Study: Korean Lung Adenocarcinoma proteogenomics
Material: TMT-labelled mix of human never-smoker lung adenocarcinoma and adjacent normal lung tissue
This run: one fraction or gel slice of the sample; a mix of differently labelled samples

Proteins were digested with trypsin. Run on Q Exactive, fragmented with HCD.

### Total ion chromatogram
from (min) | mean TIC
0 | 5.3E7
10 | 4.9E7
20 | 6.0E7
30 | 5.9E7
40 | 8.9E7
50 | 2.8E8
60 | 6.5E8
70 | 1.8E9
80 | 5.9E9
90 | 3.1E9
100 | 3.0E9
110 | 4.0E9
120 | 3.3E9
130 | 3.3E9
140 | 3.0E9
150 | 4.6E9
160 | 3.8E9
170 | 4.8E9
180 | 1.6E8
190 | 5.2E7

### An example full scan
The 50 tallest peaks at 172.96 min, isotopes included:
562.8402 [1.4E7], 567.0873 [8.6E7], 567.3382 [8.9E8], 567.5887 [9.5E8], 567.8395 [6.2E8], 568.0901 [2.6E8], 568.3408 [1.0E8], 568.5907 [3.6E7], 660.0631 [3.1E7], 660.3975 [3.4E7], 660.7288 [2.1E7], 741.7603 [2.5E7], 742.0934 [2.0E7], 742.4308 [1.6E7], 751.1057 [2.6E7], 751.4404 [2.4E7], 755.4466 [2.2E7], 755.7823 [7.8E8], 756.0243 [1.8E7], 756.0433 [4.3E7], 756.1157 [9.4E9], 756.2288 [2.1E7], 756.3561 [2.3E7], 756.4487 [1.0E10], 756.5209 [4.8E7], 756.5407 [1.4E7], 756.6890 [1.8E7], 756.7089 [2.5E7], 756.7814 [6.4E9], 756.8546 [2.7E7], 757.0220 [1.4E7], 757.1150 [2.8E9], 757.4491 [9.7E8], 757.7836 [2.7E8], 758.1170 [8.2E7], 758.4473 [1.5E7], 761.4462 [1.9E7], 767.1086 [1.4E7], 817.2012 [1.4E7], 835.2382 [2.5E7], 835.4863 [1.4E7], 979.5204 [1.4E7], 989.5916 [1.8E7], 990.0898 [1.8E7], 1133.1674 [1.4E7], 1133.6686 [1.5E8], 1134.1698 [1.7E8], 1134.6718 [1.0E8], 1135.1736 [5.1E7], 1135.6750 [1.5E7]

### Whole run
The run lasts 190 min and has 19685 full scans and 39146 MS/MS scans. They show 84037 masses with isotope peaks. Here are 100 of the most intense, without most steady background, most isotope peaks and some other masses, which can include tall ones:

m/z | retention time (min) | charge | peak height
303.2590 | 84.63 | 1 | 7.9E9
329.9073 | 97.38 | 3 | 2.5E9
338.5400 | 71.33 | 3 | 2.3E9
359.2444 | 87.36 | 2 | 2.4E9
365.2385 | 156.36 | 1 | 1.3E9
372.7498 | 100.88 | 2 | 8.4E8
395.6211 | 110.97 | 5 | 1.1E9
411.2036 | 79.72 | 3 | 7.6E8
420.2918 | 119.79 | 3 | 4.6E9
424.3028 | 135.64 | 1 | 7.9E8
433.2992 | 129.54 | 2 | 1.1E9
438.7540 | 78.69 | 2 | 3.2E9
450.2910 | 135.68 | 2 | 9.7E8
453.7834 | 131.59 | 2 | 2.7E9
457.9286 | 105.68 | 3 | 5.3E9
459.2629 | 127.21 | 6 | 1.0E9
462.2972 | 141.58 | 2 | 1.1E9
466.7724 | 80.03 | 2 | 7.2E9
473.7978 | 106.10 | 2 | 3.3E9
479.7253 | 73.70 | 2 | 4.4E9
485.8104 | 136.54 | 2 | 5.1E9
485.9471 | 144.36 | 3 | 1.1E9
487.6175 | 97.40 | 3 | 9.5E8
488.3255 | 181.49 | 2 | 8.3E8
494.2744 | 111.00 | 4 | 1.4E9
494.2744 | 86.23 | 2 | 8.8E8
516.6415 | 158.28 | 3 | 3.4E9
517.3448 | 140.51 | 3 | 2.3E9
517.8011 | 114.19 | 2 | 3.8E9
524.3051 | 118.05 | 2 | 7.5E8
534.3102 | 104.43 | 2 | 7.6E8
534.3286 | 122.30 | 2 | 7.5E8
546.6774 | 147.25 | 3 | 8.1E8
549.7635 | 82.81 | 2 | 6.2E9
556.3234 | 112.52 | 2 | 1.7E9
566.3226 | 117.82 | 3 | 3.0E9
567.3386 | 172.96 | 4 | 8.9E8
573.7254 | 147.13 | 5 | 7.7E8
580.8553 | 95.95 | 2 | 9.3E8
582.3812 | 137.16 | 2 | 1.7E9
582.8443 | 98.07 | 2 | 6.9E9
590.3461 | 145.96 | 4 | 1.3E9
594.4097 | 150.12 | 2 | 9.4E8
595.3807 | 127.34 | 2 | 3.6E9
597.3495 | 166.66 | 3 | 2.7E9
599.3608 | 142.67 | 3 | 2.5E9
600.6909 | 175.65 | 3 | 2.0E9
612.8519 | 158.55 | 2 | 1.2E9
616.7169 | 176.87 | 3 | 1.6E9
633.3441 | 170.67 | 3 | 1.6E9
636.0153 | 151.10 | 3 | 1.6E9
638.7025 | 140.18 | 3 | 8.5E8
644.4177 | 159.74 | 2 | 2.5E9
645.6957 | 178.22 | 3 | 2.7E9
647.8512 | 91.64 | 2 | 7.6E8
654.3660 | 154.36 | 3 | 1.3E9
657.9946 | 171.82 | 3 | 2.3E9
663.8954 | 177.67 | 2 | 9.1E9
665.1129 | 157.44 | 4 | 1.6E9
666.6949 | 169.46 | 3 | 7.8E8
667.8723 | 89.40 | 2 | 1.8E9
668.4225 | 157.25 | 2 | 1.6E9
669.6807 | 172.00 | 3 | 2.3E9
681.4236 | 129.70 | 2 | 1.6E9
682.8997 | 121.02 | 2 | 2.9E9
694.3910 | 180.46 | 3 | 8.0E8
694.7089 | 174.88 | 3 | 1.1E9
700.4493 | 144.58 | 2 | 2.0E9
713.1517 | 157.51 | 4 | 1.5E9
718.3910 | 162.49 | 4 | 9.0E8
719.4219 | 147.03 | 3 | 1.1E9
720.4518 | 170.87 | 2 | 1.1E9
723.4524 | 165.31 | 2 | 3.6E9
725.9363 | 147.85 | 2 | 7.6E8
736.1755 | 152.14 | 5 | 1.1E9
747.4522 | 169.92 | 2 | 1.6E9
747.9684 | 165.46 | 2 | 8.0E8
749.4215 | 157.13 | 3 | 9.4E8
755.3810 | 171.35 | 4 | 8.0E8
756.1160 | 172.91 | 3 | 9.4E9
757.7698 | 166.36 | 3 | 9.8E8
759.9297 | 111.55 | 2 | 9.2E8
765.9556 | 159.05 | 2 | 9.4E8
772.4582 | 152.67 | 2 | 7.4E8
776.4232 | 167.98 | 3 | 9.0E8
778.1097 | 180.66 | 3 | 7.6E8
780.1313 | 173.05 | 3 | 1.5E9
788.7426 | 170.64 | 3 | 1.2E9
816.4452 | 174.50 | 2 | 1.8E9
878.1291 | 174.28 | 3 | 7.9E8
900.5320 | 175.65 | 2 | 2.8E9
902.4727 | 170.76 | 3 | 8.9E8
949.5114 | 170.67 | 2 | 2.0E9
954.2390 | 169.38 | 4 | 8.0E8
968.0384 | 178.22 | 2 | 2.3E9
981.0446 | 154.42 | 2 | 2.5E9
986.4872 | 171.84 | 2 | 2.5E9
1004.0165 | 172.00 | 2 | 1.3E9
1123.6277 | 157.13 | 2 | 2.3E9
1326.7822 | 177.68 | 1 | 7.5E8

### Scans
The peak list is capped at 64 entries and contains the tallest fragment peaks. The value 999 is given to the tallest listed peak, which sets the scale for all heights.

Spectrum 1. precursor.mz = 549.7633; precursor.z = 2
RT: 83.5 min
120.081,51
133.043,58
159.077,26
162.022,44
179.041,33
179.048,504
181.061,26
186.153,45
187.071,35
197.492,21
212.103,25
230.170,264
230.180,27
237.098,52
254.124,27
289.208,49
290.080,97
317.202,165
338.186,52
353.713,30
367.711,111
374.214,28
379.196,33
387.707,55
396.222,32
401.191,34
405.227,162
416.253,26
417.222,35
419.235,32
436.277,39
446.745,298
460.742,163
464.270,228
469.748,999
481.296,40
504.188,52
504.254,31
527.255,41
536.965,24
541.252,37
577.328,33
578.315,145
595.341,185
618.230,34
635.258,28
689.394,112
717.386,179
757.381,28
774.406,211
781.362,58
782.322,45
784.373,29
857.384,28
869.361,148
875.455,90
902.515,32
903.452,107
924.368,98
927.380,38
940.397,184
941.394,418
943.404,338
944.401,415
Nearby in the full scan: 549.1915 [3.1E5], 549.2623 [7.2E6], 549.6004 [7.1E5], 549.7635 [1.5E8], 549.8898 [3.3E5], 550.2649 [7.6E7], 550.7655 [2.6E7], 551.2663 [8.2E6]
Suggested sequence: (tmt)-SFNRGEC(cam)
How sure: 0.98
From: Immunoglobulin kappa light chain (P0DOX7) (or a close relative)
Assigned peaks: {"Imm-F": 120.081, "Imm-C(cam)": 133.043, "y1+": 179.048, "intact tag": 230.170, "a1+": 289.208, "y2-H2O+": 290.080, "b1+": 317.202, "b4++": 367.711, "b5-NH3++": 387.707, "b5++": 396.222, "a2+": 436.277, "b6++": 460.742, "b2+": 464.270, "y4-NH3+": 504.188, "parent-NH3++": 541.252, "b3+": 578.315, "y5-NH3+": 618.230, "y5+": 635.258, "b4-NH3+": 717.386, "b5-NH3+": 774.406, "y6+": 782.322, "b6-NH3+": 903.452}

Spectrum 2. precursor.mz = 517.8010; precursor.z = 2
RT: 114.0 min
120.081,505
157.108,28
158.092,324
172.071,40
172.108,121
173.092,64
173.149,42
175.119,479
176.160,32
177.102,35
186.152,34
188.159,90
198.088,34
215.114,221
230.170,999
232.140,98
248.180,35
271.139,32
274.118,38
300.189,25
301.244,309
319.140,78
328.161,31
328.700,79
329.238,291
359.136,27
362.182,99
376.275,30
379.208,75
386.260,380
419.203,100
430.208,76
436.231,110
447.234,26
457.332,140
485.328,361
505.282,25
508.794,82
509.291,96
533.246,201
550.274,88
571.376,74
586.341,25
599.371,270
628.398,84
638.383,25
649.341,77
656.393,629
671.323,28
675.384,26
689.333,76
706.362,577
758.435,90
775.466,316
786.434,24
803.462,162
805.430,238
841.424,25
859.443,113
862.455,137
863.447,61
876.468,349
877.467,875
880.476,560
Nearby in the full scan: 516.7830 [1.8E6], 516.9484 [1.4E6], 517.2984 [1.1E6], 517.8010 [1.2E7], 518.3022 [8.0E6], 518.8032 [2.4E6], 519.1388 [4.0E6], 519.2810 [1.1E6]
Suggested sequence: (tmt)-VGVNGFGR
How sure: 0.99
From: Glyceraldehyde-3-phosphate dehydrogenase (GAPDH, P04406)
Assigned peaks: {"Imm-F": 120.081, "y1-H2O+": 157.108, "y1-NH3+": 158.092, "internal-NG": 172.071, "y1+": 175.119, "y2-NH3+": 215.114, "intact tag": 230.170, "y2+": 232.140, "internal-GVN": 271.139, "a1+": 301.244, "internal-NGF": 319.140, "internal-GVNG": 328.161, "b1+": 329.238, "y3-NH3+": 362.182, "y3+": 379.208, "b2+": 386.260, "y4-NH3+": 419.203, "y4+": 436.231, "a3+": 457.332, "b3+": 485.328, "parent-H2O++": 508.794, "parent-NH3++": 509.291, "y5-NH3+": 533.246, "y5+": 550.274, "a4+": 571.376, "b4+": 599.371, "a5+": 628.398, "b5-H2O+": 638.383, "y6+": 649.341, "b5+": 656.393, "y7-NH3+": 689.333, "y7+": 706.362, "a6+": 775.466, "b6-NH3+": 786.434, "b6+": 803.462}

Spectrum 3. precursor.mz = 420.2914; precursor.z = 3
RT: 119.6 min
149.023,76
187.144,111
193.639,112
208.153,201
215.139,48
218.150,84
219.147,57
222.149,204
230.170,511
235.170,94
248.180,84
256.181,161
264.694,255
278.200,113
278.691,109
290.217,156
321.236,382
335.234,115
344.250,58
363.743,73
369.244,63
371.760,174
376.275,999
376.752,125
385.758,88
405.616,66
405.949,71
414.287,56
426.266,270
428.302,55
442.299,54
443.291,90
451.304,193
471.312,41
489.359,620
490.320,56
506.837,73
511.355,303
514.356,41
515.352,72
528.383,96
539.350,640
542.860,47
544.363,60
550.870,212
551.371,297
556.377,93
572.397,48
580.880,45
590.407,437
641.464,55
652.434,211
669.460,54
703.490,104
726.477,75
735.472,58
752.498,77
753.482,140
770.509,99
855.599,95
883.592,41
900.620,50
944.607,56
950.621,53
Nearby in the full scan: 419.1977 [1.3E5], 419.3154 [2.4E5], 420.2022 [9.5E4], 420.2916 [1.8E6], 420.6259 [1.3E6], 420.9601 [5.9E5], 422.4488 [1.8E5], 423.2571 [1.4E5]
Suggested sequence: (tmt)-RGILTLK(tmt)
How sure: 0.99
From: Actin, cytoplasmic 2 (ACTG1, P63261) (or a close relative)
Assigned peaks: {"internal-LT-CO": 187.144, "b1++": 193.639, "internal-LT": 215.139, "b2++": 222.149, "intact tag": 230.170, "y4+++": 235.170, "b3++": 278.691, "b4++": 335.234, "y1+": 376.275, "b5-H2O++": 376.752, "b5++": 385.758, "parent-H2O+++": 414.287, "b2-NH3+": 426.266, "b6++": 442.299, "b2+": 443.291, "y2+": 489.359, "a3+": 528.383, "b3-NH3+": 539.350, "b3+": 556.377, "y3-H2O+": 572.397, "y3+": 590.407, "a4+": 641.464, "b4-NH3+": 652.434, "b4+": 669.460, "y4+": 703.490, "b5-H2O+": 752.498, "b5-NH3+": 753.482, "b5+": 770.509, "a6+": 855.599, "b6+": 883.592}

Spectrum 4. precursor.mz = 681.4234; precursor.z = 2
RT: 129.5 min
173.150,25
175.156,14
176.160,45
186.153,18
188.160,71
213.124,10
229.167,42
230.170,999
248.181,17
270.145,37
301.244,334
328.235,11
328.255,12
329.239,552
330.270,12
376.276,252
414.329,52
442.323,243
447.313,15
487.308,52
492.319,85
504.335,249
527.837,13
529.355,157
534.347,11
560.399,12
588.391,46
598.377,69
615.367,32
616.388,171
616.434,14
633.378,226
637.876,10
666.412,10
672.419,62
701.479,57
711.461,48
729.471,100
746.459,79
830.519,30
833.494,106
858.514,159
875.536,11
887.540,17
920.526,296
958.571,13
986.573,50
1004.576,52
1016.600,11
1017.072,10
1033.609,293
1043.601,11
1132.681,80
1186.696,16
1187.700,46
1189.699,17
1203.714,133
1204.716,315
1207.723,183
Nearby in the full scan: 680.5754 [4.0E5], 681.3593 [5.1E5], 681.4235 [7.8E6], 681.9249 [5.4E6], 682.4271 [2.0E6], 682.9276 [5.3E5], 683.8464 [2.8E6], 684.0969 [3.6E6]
Suggested sequence: (tmt)-VISSIEQK(tmt)
How sure: 0.50
Alternative assignments: (tmt)-VLSSIEQK(tmt) (0.50)
The sequence fits with Ile and with Leu.
From: 14-3-3 protein theta (YWHAQ, P27348) (or a close relative)
Assigned peaks for the first candidate: {"intact tag": 230.170, "a1+": 301.244, "b1+": 329.239, "y1+": 376.276, "a2+": 414.329, "b2+": 442.323, "y2-NH3+": 487.308, "y2+": 504.335, "b3+": 529.355, "a4+": 588.391, "b4-H2O+": 598.377, "y3-H2O+": 615.367, "b4+": 616.388, "y3+": 633.378, "parent-H2O++": 672.419, "a5+": 701.479, "b5-H2O+": 711.461, "b5+": 729.471, "y4+": 746.459, "a6+": 830.519, "y5+": 833.494, "b6+": 858.514, "y6+": 920.526, "a7+": 958.571, "b7+": 986.573, "y7+": 1033.609}

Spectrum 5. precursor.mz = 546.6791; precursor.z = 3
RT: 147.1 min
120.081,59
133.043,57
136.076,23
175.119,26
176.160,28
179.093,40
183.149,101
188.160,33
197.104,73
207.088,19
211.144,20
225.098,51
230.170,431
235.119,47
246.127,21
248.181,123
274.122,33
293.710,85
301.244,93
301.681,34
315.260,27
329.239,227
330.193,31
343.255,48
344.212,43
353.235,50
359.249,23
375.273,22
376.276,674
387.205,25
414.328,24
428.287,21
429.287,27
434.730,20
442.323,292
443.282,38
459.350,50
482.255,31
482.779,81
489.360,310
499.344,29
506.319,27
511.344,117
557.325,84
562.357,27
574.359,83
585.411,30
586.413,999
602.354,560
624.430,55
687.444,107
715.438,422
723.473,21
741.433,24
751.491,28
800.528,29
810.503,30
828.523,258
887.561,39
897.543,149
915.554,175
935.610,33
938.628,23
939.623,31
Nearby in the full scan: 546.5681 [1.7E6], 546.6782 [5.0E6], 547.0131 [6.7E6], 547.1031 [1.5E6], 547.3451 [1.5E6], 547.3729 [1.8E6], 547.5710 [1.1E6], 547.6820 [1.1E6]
Suggested sequence: (tmt)-VIC(cam)ILSHPIK(tmt)
How sure: 0.99
From: Rab GDP dissociation inhibitor beta (GDI2, P50395)
Assigned peaks: {"Imm-C(cam)": 133.043, "internal-PI-CO": 183.149, "internal-SH-CO": 197.104, "internal-SH-H2O": 207.088, "internal-PI": 211.144, "internal-SH": 225.098, "intact tag": 230.170, "internal-HP": 235.119, "internal-IC(cam)-CO": 246.127, "internal-IC(cam)": 274.122, "y3++": 293.710, "a1+": 301.244, "b1+": 329.239, "y1-NH3+": 359.249, "y1+": 376.276, "internal-IC(cam)I": 387.205, "a2+": 414.328, "b2+": 442.323, "y2+": 489.360, "a3+": 574.359, "y3+": 586.413, "b3+": 602.354, "a4+": 687.444, "b4+": 715.438, "y4+": 723.473, "a5+": 800.528, "y5+": 810.503, "b5+": 828.523, "a6+": 887.561, "b6-H2O+": 897.543, "b6+": 915.554}

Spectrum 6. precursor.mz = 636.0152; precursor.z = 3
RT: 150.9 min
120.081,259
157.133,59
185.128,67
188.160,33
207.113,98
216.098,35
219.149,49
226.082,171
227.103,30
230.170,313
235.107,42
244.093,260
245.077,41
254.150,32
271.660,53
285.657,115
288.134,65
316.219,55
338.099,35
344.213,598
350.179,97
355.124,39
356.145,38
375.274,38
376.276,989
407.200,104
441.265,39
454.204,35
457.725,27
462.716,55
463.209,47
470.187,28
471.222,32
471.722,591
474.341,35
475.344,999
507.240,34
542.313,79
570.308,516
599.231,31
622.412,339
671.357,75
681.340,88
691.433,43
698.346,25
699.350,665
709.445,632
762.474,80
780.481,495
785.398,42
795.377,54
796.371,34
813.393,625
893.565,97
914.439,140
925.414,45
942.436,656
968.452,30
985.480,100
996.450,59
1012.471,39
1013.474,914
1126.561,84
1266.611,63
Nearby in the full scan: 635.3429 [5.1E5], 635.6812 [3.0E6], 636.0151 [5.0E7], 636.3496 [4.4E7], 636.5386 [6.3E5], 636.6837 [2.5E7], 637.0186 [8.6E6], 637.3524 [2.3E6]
Suggested sequence: (tmt)-NPEENEAIASFVK(tmt)
How sure: 0.99
From: Pulmonary surfactant-associated protein A2 (SFTPA2, Q8IWL1) (or a close relative)
Assigned peaks: {"Imm-F": 120.081, "internal-AI-CO": 157.133, "internal-AI": 185.128, "internal-SF-CO": 207.113, "internal-EN-CO": 216.098, "internal-EN-H2O": 226.082, "internal-PE": 227.103, "intact tag": 230.170, "internal-SF": 235.107, "internal-EN": 244.093, "a1+": 316.219, "b1+": 344.213, "internal-PEE": 356.145, "y1+": 376.276, "b2+": 441.265, "internal-PEEN": 470.187, "y2+": 475.344, "a3+": 542.313, "b3+": 570.308, "internal-PEENE": 599.231, "y3+": 622.412, "a4+": 671.357, "b4-H2O+": 681.340, "y4-H2O+": 691.433, "b4+": 699.350, "y4+": 709.445, "y5-H2O+": 762.474, "y5+": 780.481, "a5+": 785.398, "b5-H2O+": 795.377, "b5-NH3+": 796.371, "b5+": 813.393, "y6+": 893.565, "a6+": 914.439, "b6-NH3+": 925.414, "b6+": 942.436, "a7+": 985.480, "b7-NH3+": 996.450, "b7+": 1013.474, "b8+": 1126.561, "b10-H2O+": 1266.611}

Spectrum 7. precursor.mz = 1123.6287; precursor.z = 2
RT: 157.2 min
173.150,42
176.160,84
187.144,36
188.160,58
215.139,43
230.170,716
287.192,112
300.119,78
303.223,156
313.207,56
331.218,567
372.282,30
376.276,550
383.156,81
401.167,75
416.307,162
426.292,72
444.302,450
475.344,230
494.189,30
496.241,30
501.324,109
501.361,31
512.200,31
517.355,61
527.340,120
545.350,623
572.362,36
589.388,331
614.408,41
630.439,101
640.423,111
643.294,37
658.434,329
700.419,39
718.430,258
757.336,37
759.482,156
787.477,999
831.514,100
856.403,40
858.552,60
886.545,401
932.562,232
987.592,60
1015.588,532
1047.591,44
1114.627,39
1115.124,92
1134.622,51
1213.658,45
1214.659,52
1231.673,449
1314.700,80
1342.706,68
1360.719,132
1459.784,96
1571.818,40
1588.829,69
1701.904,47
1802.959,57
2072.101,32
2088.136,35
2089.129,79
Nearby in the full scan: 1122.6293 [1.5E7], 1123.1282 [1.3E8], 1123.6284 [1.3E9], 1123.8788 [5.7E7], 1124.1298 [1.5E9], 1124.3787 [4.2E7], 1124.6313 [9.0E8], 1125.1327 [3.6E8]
Suggested sequence: (tmt)-TITLEVEPSDTIENVK(tmt)
How sure: 0.99
From: Ubiquitin-ribosomal protein eS31 fusion protein (RPS27A, P62979) (or a close relative)
Assigned peaks: {"internal-IT-CO": 187.144, "internal-IT": 215.139, "intact tag": 230.170, "internal-PSD": 300.119, "a1+": 303.223, "b1+": 331.218, "y1+": 376.276, "internal-PSDT": 401.167, "a2+": 416.307, "b2-H2O+": 426.292, "b2+": 444.302, "y2+": 475.344, "a3+": 517.355, "b3-H2O+": 527.340, "b3+": 545.350, "y3-NH3+": 572.362, "y3+": 589.388, "a4+": 630.439, "b4-H2O+": 640.423, "internal-PSDTIE": 643.294, "b4+": 658.434, "y4-H2O+": 700.419, "y4+": 718.430, "a5+": 759.482, "b5+": 787.477, "y5+": 831.514, "a6+": 858.552, "b6+": 886.545, "y6+": 932.562, "a7+": 987.592, "b7+": 1015.588, "y7+": 1047.591, "parent-H2O++": 1114.627, "parent-NH3++": 1115.124, "y8+": 1134.622, "y9-H2O+": 1213.658, "y9-H2O+ isotope": 1214.659, "y9+": 1231.673, "b10+": 1314.700, "y10-H2O+": 1342.706, "y10+": 1360.719, "y11+": 1459.784, "y12+": 1588.829, "y13+": 1701.904, "y14+": 1802.959}

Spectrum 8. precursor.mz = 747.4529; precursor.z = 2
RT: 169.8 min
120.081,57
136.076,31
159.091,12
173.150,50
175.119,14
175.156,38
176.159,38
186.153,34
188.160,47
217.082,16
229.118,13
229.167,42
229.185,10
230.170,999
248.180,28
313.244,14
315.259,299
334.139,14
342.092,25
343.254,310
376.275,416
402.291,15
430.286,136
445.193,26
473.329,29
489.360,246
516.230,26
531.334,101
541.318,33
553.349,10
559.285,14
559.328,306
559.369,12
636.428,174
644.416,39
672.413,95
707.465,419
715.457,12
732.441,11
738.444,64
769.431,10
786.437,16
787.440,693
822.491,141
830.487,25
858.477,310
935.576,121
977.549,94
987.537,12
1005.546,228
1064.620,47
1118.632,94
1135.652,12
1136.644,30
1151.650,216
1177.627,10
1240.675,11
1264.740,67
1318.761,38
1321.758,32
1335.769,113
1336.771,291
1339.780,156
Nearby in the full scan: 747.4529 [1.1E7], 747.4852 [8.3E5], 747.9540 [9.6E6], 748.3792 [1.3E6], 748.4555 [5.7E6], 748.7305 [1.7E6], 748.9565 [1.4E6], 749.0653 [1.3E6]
Suggested sequence: (tmt)-ISELDAFLK(tmt)
How sure: 0.99
From: Proteasome activator complex subunit 1 (PSME1, Q06323)
Assigned peaks: {"Imm-F": 120.081, "internal-SE": 217.082, "internal-LD": 229.118, "intact tag": 230.170, "a1+": 315.259, "internal-DAF": 334.139, "b1+": 343.254, "y1+": 376.275, "a2+": 402.291, "b2+": 430.286, "internal-SELD": 445.193, "y2+": 489.360, "a3+": 531.334, "b3-H2O+": 541.318, "b3+": 559.328, "y3+": 636.428, "a4+": 644.416, "b4+": 672.413, "y4+": 707.465, "parent-H2O++": 738.444, "b5-H2O+": 769.431, "b5+": 787.440, "y5+": 822.491, "a6+": 830.487, "b6+": 858.477, "y6+": 935.576, "a7+": 977.549, "b7-H2O+": 987.537, "b7+": 1005.546, "y7+": 1064.620, "b8+": 1118.632, "y8+": 1151.650}

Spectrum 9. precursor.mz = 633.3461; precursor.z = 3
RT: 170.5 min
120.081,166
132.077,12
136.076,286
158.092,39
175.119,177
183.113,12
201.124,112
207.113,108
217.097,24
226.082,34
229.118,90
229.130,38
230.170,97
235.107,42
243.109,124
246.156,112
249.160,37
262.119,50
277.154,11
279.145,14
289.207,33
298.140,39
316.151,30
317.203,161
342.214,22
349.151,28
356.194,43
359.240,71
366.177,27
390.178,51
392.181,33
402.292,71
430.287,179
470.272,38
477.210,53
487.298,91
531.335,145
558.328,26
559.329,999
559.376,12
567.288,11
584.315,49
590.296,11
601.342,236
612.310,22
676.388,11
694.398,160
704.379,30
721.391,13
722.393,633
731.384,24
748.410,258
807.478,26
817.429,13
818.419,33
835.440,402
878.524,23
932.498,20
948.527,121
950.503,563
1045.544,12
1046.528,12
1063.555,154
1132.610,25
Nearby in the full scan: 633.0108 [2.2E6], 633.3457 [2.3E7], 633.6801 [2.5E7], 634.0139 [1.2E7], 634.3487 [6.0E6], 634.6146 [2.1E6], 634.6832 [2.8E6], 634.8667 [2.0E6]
Suggested sequence: (tmt)-SLEYLDLSFNQIAR
How sure: 0.99
From: Lumican (LUM, P51884)
Assigned peaks: {"Imm-F": 120.081, "Imm-Y": 136.076, "y1-NH3+": 158.092, "y1+": 175.119, "internal-LS-H2O": 183.113, "internal-LS": 201.124, "internal-SF-CO": 207.113, "internal-SF-H2O": 217.097, "internal-LD": 229.118, "y2-NH3+": 229.130, "intact tag": 230.170, "internal-SF": 235.107, "internal-NQ": 243.109, "y2+": 246.156, "internal-YL-CO": 249.160, "internal-FN": 262.119, "internal-YL": 277.154, "a1+": 289.207, "internal-DLS-H2O": 298.140, "internal-DLS": 316.151, "b1+": 317.203, "y3-NH3+": 342.214, "internal-SFN": 349.151, "internal-NQI": 356.194, "y3+": 359.240, "internal-FNQ": 390.178, "internal-YLD": 392.181, "a2+": 402.292, "b2+": 430.287, "y4-NH3+": 470.272, "internal-SFNQ": 477.210, "y4+": 487.298, "a3+": 531.335, "b3+": 559.329, "y5-NH3+": 584.315, "y5+": 601.342, "a4+": 694.398, "b4-H2O+": 704.379, "b4+": 722.393, "y6-NH3+": 731.384, "y6+": 748.410, "y7-H2O+": 817.429, "y7-NH3+": 818.419, "y7+": 835.440, "b6-H2O+": 932.498, "y8+": 948.527, "b6+": 950.503, "y9-H2O+": 1045.544, "y9-NH3+": 1046.528, "y9+": 1063.555, "b8-H2O+": 1132.610}

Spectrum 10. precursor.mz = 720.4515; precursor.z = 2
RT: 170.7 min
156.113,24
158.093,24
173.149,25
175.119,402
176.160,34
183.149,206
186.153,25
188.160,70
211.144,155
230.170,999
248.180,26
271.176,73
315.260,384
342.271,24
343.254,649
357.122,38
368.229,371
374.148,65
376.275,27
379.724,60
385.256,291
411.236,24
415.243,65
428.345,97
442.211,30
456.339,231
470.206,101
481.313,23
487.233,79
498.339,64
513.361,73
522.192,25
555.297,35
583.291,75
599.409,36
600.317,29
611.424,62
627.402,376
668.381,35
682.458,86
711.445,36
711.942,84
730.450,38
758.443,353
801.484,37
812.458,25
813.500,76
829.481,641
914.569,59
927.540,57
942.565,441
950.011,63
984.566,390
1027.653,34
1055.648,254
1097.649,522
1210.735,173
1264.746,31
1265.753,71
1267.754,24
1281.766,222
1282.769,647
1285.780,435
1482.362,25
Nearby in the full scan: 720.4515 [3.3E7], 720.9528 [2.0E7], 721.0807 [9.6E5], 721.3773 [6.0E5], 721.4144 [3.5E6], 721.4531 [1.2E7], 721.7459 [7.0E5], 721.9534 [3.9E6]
Suggested sequence: (tmt)-LIGNMALLPIR
How sure: 0.99
From: Actin-related protein 2/3 complex subunit 3 (ARPC3, O15145)
Assigned peaks: {"y1-NH3+": 158.093, "y1+": 175.119, "internal-LP-CO": 183.149, "internal-LP": 211.144, "intact tag": 230.170, "y2-NH3+": 271.176, "a1+": 315.260, "b1+": 343.254, "y3-NH3+": 368.229, "internal-GNMA": 374.148, "y3+": 385.256, "a2+": 428.345, "b2+": 456.339, "y4-NH3+": 481.313, "y4+": 498.339, "b3+": 513.361, "a4+": 599.409, "y5+": 611.424, "b4+": 627.402, "y6+": 682.458, "parent-H2O++": 711.445, "parent-NH3++": 711.942, "a5+": 730.450, "b5+": 758.443, "a6+": 801.484, "b6-NH3+": 812.458, "y7+": 813.500, "b6+": 829.481, "a7+": 914.569, "y8+": 927.540, "b7+": 942.565, "y9+": 984.566, "a8+": 1027.653, "b8+": 1055.648, "y10+": 1097.649}

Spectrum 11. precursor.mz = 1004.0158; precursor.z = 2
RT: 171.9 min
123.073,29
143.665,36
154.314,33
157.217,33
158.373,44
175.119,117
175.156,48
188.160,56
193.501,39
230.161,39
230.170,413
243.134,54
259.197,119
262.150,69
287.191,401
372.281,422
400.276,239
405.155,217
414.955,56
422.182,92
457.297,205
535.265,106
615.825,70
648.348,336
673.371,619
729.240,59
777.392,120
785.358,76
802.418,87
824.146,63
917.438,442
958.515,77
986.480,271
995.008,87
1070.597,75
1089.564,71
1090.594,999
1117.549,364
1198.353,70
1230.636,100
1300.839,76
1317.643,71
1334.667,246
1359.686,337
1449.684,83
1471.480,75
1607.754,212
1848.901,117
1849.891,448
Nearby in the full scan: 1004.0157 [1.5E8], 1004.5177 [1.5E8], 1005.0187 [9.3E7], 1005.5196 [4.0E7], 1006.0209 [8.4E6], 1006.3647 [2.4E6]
Suggested sequence: (tmt)-GLGTDEDSLIEIIC(cam)SR
How sure: 0.99
From: Annexin A2 (ANXA2, P07355) (or a close relative)
Assigned peaks: {"y1+": 175.119, "intact tag": 230.170, "internal-IE": 243.134, "a1+": 259.197, "y2+": 262.150, "b1+": 287.191, "a2+": 372.281, "b2+": 400.276, "y3-NH3+": 405.155, "y3+": 422.182, "b3+": 457.297, "y4+": 535.265, "y5+": 648.348, "b5+": 673.371, "y6+": 777.392, "b6+": 802.418, "b7+": 917.438, "parent-H2O++": 995.008, "a9+": 1089.564, "y9+": 1090.594, "b9+": 1117.549, "b10+": 1230.636, "y11-NH3+": 1317.643, "y11+": 1334.667, "b11+": 1359.686, "y12+": 1449.684, "y14+": 1607.754}

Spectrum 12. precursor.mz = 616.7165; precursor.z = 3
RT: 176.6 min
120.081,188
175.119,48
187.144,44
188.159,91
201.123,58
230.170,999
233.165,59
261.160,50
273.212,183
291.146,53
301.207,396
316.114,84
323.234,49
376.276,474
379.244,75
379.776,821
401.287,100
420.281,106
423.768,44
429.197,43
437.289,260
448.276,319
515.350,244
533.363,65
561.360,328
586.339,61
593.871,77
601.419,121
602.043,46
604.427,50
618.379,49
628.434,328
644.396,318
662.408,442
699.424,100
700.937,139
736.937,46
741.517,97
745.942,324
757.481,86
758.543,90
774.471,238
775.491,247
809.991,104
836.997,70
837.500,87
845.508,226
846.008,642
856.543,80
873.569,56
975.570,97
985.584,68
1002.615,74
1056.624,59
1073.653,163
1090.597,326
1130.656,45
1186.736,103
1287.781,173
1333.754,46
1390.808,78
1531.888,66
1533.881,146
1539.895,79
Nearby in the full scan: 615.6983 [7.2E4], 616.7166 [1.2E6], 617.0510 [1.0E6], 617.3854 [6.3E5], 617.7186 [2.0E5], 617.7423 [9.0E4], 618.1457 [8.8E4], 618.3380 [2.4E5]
Suggested sequence: (tmt)-AFLTLAEDILRK(tmt)
How sure: 0.99
From: Ras-related protein Rab-10 (RAB10, P61026)
Assigned peaks: {"Imm-F": 120.081, "intact tag": 230.170, "internal-FL-CO": 233.165, "internal-FL": 261.160, "a1+": 273.212, "b1+": 301.207, "internal-AED": 316.114, "y3++": 323.234, "y1+": 376.276, "y4++": 379.776, "a2+": 420.281, "internal-LAED": 429.197, "y5++": 437.289, "b2+": 448.276, "y2-NH3+": 515.350, "a3+": 533.363, "b3+": 561.360, "y8++": 593.871, "y3-NH3+": 628.434, "y9++": 644.396, "b4+": 662.408, "y10++": 700.937, "b11++": 736.937, "y4-NH3+": 741.517, "b5-H2O+": 757.481, "y4+": 758.543, "y11++": 774.471, "b5+": 775.491, "y5-NH3+": 856.543, "y5+": 873.569, "b7+": 975.570, "y6-NH3+": 985.584, "y6+": 1002.615, "y7-NH3+": 1056.624, "y7+": 1073.653, "b8+": 1090.597, "y8+": 1186.736, "y9+": 1287.781}

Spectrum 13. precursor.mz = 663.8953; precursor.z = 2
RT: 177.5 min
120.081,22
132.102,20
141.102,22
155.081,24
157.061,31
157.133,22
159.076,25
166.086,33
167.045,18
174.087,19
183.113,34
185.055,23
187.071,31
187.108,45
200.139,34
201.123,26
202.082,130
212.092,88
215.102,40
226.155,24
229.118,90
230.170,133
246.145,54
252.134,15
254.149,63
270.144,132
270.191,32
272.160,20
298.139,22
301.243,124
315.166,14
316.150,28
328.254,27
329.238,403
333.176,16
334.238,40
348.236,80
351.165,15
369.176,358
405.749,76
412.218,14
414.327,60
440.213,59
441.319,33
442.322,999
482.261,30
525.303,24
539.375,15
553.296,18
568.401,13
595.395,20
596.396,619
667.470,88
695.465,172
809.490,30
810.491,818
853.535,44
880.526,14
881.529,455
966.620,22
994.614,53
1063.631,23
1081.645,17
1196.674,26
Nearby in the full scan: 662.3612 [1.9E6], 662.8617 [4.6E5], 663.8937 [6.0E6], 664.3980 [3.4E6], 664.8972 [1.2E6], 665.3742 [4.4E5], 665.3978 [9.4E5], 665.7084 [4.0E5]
Suggested sequence: (tmt)-VLPGVDALSNI
How sure: 0.99
From: Phosphoglycerate kinase 1 (PGK1, P00558)
Assigned peaks: {"y1+": 132.102, "internal-PG": 155.081, "internal-DA-CO": 159.076, "internal-SN-CO": 174.087, "internal-LS-H2O": 183.113, "internal-DA": 187.071, "internal-VD-CO": 187.108, "internal-LS": 201.123, "internal-SN": 202.082, "internal-VD": 215.102, "y2-NH3+": 229.118, "intact tag": 230.170, "y2+": 246.145, "internal-PGV": 254.149, "internal-ALS": 272.160, "a1+": 301.243, "y3-H2O+": 315.166, "y3-NH3+": 316.150, "b1+": 329.238, "y3+": 333.176, "internal-PGVD": 369.176, "a2+": 414.327, "internal-PGVDA": 440.213, "b2+": 442.322, "b3+": 539.375, "internal-PGVDAL": 553.296, "a4+": 568.401, "b4+": 596.396, "a5+": 667.470, "b5+": 695.465, "b6+": 810.491, "a7+": 853.535, "b7+": 881.529, "a8+": 966.620, "b8+": 994.614, "b9-H2O+": 1063.631, "b9+": 1081.645}

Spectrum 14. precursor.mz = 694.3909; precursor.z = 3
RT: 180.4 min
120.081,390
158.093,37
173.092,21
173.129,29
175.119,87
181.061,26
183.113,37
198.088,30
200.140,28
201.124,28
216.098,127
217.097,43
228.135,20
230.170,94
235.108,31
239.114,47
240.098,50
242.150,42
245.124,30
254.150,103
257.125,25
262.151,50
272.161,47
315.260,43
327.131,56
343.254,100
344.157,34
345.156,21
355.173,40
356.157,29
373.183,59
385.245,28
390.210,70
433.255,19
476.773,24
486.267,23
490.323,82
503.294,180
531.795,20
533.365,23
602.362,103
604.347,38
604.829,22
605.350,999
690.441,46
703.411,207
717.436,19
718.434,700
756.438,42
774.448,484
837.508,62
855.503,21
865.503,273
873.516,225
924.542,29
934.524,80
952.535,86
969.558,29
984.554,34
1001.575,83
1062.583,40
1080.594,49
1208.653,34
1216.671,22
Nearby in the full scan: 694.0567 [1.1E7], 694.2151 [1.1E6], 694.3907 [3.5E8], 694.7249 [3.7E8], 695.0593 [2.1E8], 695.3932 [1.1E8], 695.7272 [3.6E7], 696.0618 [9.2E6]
Suggested sequence: (tmt)-LFDIFSQQVATVIQSR
How sure: 0.99
From: Vacuolar protein sorting-associated protein 35 (VPS35, Q96QK1)
Assigned peaks: {"Imm-F": 120.081, "y1-NH3+": 158.093, "internal-AT": 173.092, "internal-TV-CO": 173.129, "y1+": 175.119, "internal-TV-H2O": 183.113, "internal-SQ-H2O": 198.088, "internal-QV-CO": 200.140, "internal-TV": 201.124, "internal-SQ": 216.098, "internal-FS-H2O": 217.097, "internal-QV": 228.135, "intact tag": 230.170, "internal-FS": 235.108, "internal-IQ": 242.150, "y2-NH3+": 245.124, "internal-VAT-H2O": 254.150, "internal-QQ": 257.125, "y2+": 262.151, "internal-VAT": 272.161, "a1+": 315.260, "b1+": 343.254, "internal-SQQ": 344.157, "y3-NH3+": 373.183, "internal-ATVI": 385.245, "y3+": 390.210, "y4-NH3+": 486.267, "b2+": 490.323, "y4+": 503.294, "y5+": 602.362, "b3+": 605.350, "a4+": 690.441, "y6+": 703.411, "b4+": 718.434, "y7-H2O+": 756.438, "y7+": 774.448, "a5+": 837.508, "y8-H2O+": 855.503, "b5+": 865.503, "y8+": 873.516, "a6+": 924.542, "b6-H2O+": 934.524, "b6+": 952.535, "y9-NH3+": 984.554, "y9+": 1001.575, "b7-H2O+": 1062.583, "b7+": 1080.594, "b8+": 1208.653, "y11+": 1216.671}

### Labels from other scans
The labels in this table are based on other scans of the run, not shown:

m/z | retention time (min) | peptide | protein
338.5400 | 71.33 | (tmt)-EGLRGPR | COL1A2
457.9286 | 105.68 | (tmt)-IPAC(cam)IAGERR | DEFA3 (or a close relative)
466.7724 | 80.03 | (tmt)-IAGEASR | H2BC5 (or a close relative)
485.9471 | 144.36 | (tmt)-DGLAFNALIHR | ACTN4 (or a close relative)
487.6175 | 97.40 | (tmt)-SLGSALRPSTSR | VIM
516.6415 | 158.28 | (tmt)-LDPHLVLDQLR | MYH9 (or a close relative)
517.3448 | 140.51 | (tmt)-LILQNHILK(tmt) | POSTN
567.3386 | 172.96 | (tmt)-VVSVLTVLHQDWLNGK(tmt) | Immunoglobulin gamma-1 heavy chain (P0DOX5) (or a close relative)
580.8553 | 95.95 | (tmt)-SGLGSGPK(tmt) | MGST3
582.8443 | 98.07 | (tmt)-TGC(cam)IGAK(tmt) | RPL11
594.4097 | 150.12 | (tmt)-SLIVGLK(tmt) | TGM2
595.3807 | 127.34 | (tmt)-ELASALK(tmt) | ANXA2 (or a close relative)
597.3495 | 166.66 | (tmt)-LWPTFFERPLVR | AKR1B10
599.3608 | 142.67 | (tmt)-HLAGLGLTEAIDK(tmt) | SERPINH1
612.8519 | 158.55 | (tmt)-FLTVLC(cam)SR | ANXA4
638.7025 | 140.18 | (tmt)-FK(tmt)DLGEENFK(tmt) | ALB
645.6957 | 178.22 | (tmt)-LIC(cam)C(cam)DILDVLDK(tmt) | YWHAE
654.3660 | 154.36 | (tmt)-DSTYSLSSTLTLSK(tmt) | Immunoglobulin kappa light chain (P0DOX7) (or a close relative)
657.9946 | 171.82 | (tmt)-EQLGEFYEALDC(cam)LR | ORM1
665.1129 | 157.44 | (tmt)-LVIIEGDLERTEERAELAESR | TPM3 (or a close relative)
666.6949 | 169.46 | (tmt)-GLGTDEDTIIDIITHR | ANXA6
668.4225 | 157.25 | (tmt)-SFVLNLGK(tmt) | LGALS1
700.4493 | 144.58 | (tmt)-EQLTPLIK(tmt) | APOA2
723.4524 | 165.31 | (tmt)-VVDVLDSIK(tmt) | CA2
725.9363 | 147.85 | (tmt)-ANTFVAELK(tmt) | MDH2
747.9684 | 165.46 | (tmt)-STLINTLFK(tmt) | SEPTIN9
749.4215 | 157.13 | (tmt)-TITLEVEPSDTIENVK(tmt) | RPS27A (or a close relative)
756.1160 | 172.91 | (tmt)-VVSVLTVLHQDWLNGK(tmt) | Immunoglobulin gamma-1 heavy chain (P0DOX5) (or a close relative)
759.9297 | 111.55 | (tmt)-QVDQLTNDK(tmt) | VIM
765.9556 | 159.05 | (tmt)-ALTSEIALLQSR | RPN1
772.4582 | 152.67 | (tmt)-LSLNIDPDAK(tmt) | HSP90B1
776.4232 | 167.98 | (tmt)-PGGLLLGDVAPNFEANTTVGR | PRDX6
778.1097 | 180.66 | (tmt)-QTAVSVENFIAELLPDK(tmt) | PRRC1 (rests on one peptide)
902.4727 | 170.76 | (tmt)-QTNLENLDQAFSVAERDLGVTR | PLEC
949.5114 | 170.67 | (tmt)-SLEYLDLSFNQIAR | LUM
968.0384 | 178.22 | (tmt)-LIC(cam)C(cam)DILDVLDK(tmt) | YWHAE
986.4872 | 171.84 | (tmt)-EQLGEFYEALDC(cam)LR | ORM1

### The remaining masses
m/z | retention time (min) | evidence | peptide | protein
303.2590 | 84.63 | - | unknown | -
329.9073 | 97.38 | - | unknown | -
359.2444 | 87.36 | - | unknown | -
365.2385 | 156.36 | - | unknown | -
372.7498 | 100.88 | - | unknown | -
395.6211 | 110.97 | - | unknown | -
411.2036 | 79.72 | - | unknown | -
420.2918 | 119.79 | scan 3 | (tmt)-RGILTLK(tmt) | ACTG1 (or a close relative)
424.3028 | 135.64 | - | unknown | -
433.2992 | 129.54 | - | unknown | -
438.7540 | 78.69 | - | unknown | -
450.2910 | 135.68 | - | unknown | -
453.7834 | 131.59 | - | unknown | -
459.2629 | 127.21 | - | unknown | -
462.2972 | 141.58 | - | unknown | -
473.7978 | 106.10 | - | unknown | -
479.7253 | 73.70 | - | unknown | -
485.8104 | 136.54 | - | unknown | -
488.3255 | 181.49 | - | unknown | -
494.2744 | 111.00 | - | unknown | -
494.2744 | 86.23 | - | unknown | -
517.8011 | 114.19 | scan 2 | (tmt)-VGVNGFGR | GAPDH
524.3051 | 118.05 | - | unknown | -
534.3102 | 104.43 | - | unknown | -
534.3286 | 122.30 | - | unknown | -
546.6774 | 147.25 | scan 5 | (tmt)-VIC(cam)ILSHPIK(tmt) | GDI2
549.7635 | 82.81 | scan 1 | (tmt)-SFNRGEC(cam) | Immunoglobulin kappa light chain (P0DOX7) (or a close relative)
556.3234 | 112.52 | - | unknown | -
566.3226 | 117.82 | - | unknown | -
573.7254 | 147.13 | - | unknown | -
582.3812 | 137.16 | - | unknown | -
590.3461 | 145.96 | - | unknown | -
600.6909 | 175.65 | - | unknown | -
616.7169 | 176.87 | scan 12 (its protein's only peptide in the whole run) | (tmt)-AFLTLAEDILRK(tmt) | RAB10 (rests on one peptide)
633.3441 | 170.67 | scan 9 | (tmt)-SLEYLDLSFNQIAR | LUM
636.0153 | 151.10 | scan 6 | (tmt)-NPEENEAIASFVK(tmt) | SFTPA2 (or a close relative)
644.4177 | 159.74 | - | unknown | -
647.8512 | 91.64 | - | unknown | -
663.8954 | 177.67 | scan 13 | (tmt)-VLPGVDALSNI | PGK1
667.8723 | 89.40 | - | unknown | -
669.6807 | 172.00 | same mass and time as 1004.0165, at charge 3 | (tmt)-GLGTDEDSLIEIIC(cam)SR | ANXA2 (or a close relative)
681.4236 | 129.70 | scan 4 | (tmt)-VISSIEQK(tmt) (I or L uncertain) | YWHAQ (or a close relative)
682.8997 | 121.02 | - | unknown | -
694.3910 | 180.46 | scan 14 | (tmt)-LFDIFSQQVATVIQSR | VPS35
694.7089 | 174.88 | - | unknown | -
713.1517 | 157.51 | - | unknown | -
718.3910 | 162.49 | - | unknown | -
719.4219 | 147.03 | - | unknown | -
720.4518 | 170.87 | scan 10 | (tmt)-LIGNMALLPIR | ARPC3
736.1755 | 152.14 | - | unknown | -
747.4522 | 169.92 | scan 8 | (tmt)-ISELDAFLK(tmt) | PSME1
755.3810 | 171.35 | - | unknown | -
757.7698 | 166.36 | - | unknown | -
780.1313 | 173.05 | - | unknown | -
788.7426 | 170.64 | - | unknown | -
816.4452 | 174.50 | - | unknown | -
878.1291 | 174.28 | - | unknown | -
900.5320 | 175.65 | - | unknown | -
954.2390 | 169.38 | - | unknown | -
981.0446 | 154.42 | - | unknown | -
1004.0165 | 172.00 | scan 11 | (tmt)-GLGTDEDSLIEIIC(cam)SR | ANXA2 (or a close relative)
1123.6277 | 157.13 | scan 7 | (tmt)-TITLEVEPSDTIENVK(tmt) | RPS27A (or a close relative)
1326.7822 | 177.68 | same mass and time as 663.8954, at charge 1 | (tmt)-VLPGVDALSNI | PGK1

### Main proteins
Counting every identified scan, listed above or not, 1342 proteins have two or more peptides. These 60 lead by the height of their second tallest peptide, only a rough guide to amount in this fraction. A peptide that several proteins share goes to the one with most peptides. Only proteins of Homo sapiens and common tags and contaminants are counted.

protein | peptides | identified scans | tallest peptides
Immunoglobulin kappa light chain (P0DOX7) (or a close relative) | 7 | 31 | 6.2E9 1.9E9 4.6E6
Annexin A2 (ANXA2, P07355) | 15 | 20 | 3.6E9 1.3E9 5.4E8
Vimentin (VIM, P08670) | 22 | 38 | 1.1E9 9.5E8 9.2E8
Endoplasmin (HSP90B1, P14625) | 9 | 18 | 8.6E8 7.4E8 4.2E8
Myosin-9 (MYH9, P35579) | 42 | 63 | 3.4E9 6.7E8 4.1E8
14-3-3 protein epsilon (YWHAE, P62258) | 7 | 18 | 2.7E9 6.2E8 1.2E7
Lumican (LUM, P51884) | 6 | 12 | 2.0E9 6.2E8 6.0E7
60 kDa heat shock protein, mitochondrial (HSPD1, P10809) | 11 | 23 | 6.6E8 5.6E8 2.4E8
Annexin A4 (ANXA4, P09525) | 6 | 11 | 1.2E9 5.6E8 3.8E8
Ezrin (EZR, P15311) | 4 | 6 | 5.1E8 4.6E8 1.8E8
Collagen alpha-3(VI) chain (COL6A3, P12111) | 20 | 27 | 5.6E8 4.4E8 1.8E8
Alpha-actinin-4 (ACTN4, O43707) | 18 | 28 | 1.1E9 4.1E8 2.0E8
Periostin (POSTN, Q15063) | 11 | 18 | 2.3E9 3.9E8 6.3E7
Large ribosomal subunit protein P2 (RPLP2, P05387) | 4 | 8 | 4.1E8 3.6E8 8.7E7
Filamin-A (FLNA, P21333) | 27 | 40 | 3.6E8 3.4E8 2.3E8
Transaldolase (TALDO1, P37837) | 5 | 8 | 4.5E8 3.4E8 1.6E7
Immunoglobulin gamma-1 heavy chain (P0DOX5) | 11 | 33 | 8.9E8 3.2E8 6.1E7
Plectin (PLEC, Q15149) | 53 | 71 | 8.9E8 3.0E8 2.1E8
Ras GTPase-activating-like protein IQGAP1 (IQGAP1, P46940) | 15 | 21 | 6.9E8 3.0E8 1.6E8
Histone H2B type 1-D (H2BC5, P58876) (or a close relative) | 6 | 11 | 7.2E9 2.9E8 8.8E6
Glyceraldehyde-3-phosphate dehydrogenase (GAPDH, P04406) | 14 | 26 | 3.8E9 2.7E8 7.5E7
Tenascin (TNC, P24821) | 8 | 10 | 2.7E8 2.7E8 1.4E7
Malate dehydrogenase, cytoplasmic (MDH1, P40925) | 3 | 8 | 3.0E8 2.7E8 6.0E7
ADP/ATP translocase 3 (SLC25A6, P12236) | 3 | 4 | 2.7E8 2.7E8 2.4E7
Albumin (ALB, P02768) | 67 | 92 | 8.5E8 2.6E8 1.5E8
Collagen alpha-2(VI) chain (COL6A2, P12110) | 10 | 15 | 3.6E8 2.6E8 3.1E7
Galectin-1 (LGALS1, P09382) | 4 | 6 | 1.6E9 2.5E8 1.6E7
Elongation factor 2 (EEF2, P13639) | 10 | 16 | 3.9E8 2.4E8 2.4E8
Talin-1 (TLN1, Q9Y490) | 11 | 21 | 3.8E8 2.3E8 1.0E8
Pulmonary surfactant-associated protein A2 (SFTPA2, Q8IWL1) | 6 | 17 | 1.6E9 2.3E8 2.3E8
Alpha-enolase (ENO1, P06733) | 10 | 19 | 6.7E8 2.1E8 1.7E8
Complement C3 (C3, P01024) | 18 | 23 | 2.5E8 2.0E8 8.6E7
Dynamin-1-like protein (DNM1L, O00429) | 5 | 7 | 2.6E8 1.9E8 1.5E8
Neuroblast differentiation-associated protein AHNAK (AHNAK, Q09666) | 29 | 36 | 3.7E8 1.8E8 9.1E7
Basement membrane-specific heparan sulfate proteoglycan core protein (HSPG2, P98160) | 18 | 25 | 1.1E9 1.8E8 8.3E7
Sodium/potassium-transporting ATPase subunit alpha-1 (ATP1A1, P05023) | 8 | 15 | 2.6E8 1.8E8 1.0E8
Glycogen phosphorylase, brain form (PYGB, P11216) | 10 | 12 | 1.9E8 1.7E8 6.6E7
Heat shock 70 kDa protein 1A (HSPA1A, P0DMV8) | 6 | 11 | 2.4E8 1.7E8 1.2E7
Plastin-2 (LCP1, P13796) | 7 | 10 | 2.8E8 1.6E8 2.6E7
Collagen alpha-1(I) chain (COL1A1, P02452) | 16 | 30 | 4.0E8 1.5E8 7.9E7
Keratin, type II cytoskeletal 8 (KRT8, P05787) | 20 | 27 | 3.1E8 1.5E8 9.1E7
Fibronectin (FN1, P02751) | 21 | 43 | 2.7E8 1.4E8 7.4E7
Keratin, type II cytoskeletal 7 (KRT7, P08729) | 16 | 23 | 1.8E8 1.4E8 7.8E7
Tubulin alpha-1B chain (TUBA1B, P68363) (or a close relative) | 14 | 20 | 7.7E8 1.4E8 2.5E7
Lactotransferrin (LTF, P02788) | 7 | 9 | 7.4E8 1.4E8 2.4E7
Pyruvate kinase PKM (PKM, P14618) | 21 | 34 | 1.1E9 1.3E8 8.7E7
DNA-dependent protein kinase catalytic subunit (PRKDC, P78527) | 16 | 19 | 3.7E8 1.3E8 7.3E7
Fibrinogen gamma chain (FGG, P02679) | 11 | 18 | 4.7E8 1.3E8 8.6E7
Protein-glutamine gamma-glutamyltransferase 2 (TGM2, P21980) | 10 | 15 | 9.4E8 1.3E8 9.3E7
Elongation factor Tu, mitochondrial (TUFM, P49411) | 7 | 10 | 3.1E8 1.3E8 9.9E6
Galectin-3-binding protein (LGALS3BP, Q08380) | 4 | 9 | 2.2E8 1.3E8 5.9E6
Nucleophosmin (NPM1, P06748) | 3 | 7 | 1.6E8 1.3E8 1.3E7
Transmembrane emp24 domain-containing protein 10 (TMED10, P49755) | 3 | 5 | 2.7E8 1.3E8 1.2E7
Peroxisomal multifunctional enzyme type 2 (HSD17B4, P51659) | 2 | 3 | 5.1E8 1.3E8
Hypoxia up-regulated protein 1 (HYOU1, Q9Y4L1) | 9 | 12 | 1.7E8 1.2E8 7.9E7
Coatomer subunit delta (ARCN1, P48444) | 6 | 8 | 1.7E8 1.2E8 7.1E7
Thymidine phosphorylase (TYMP, P19971) | 4 | 5 | 2.1E8 1.2E8 2.9E7
Lysosome-associated membrane glycoprotein 1 (LAMP1, P11279) | 3 | 4 | 1.6E8 1.2E8 1.0E6
Vitamin D-binding protein (GC, P02774) | 2 | 3 | 5.0E8 1.2E8
Heterogeneous nuclear ribonucleoprotein U (HNRNPU, Q00839) | 9 | 10 | 3.9E8 1.1E8 9.8E6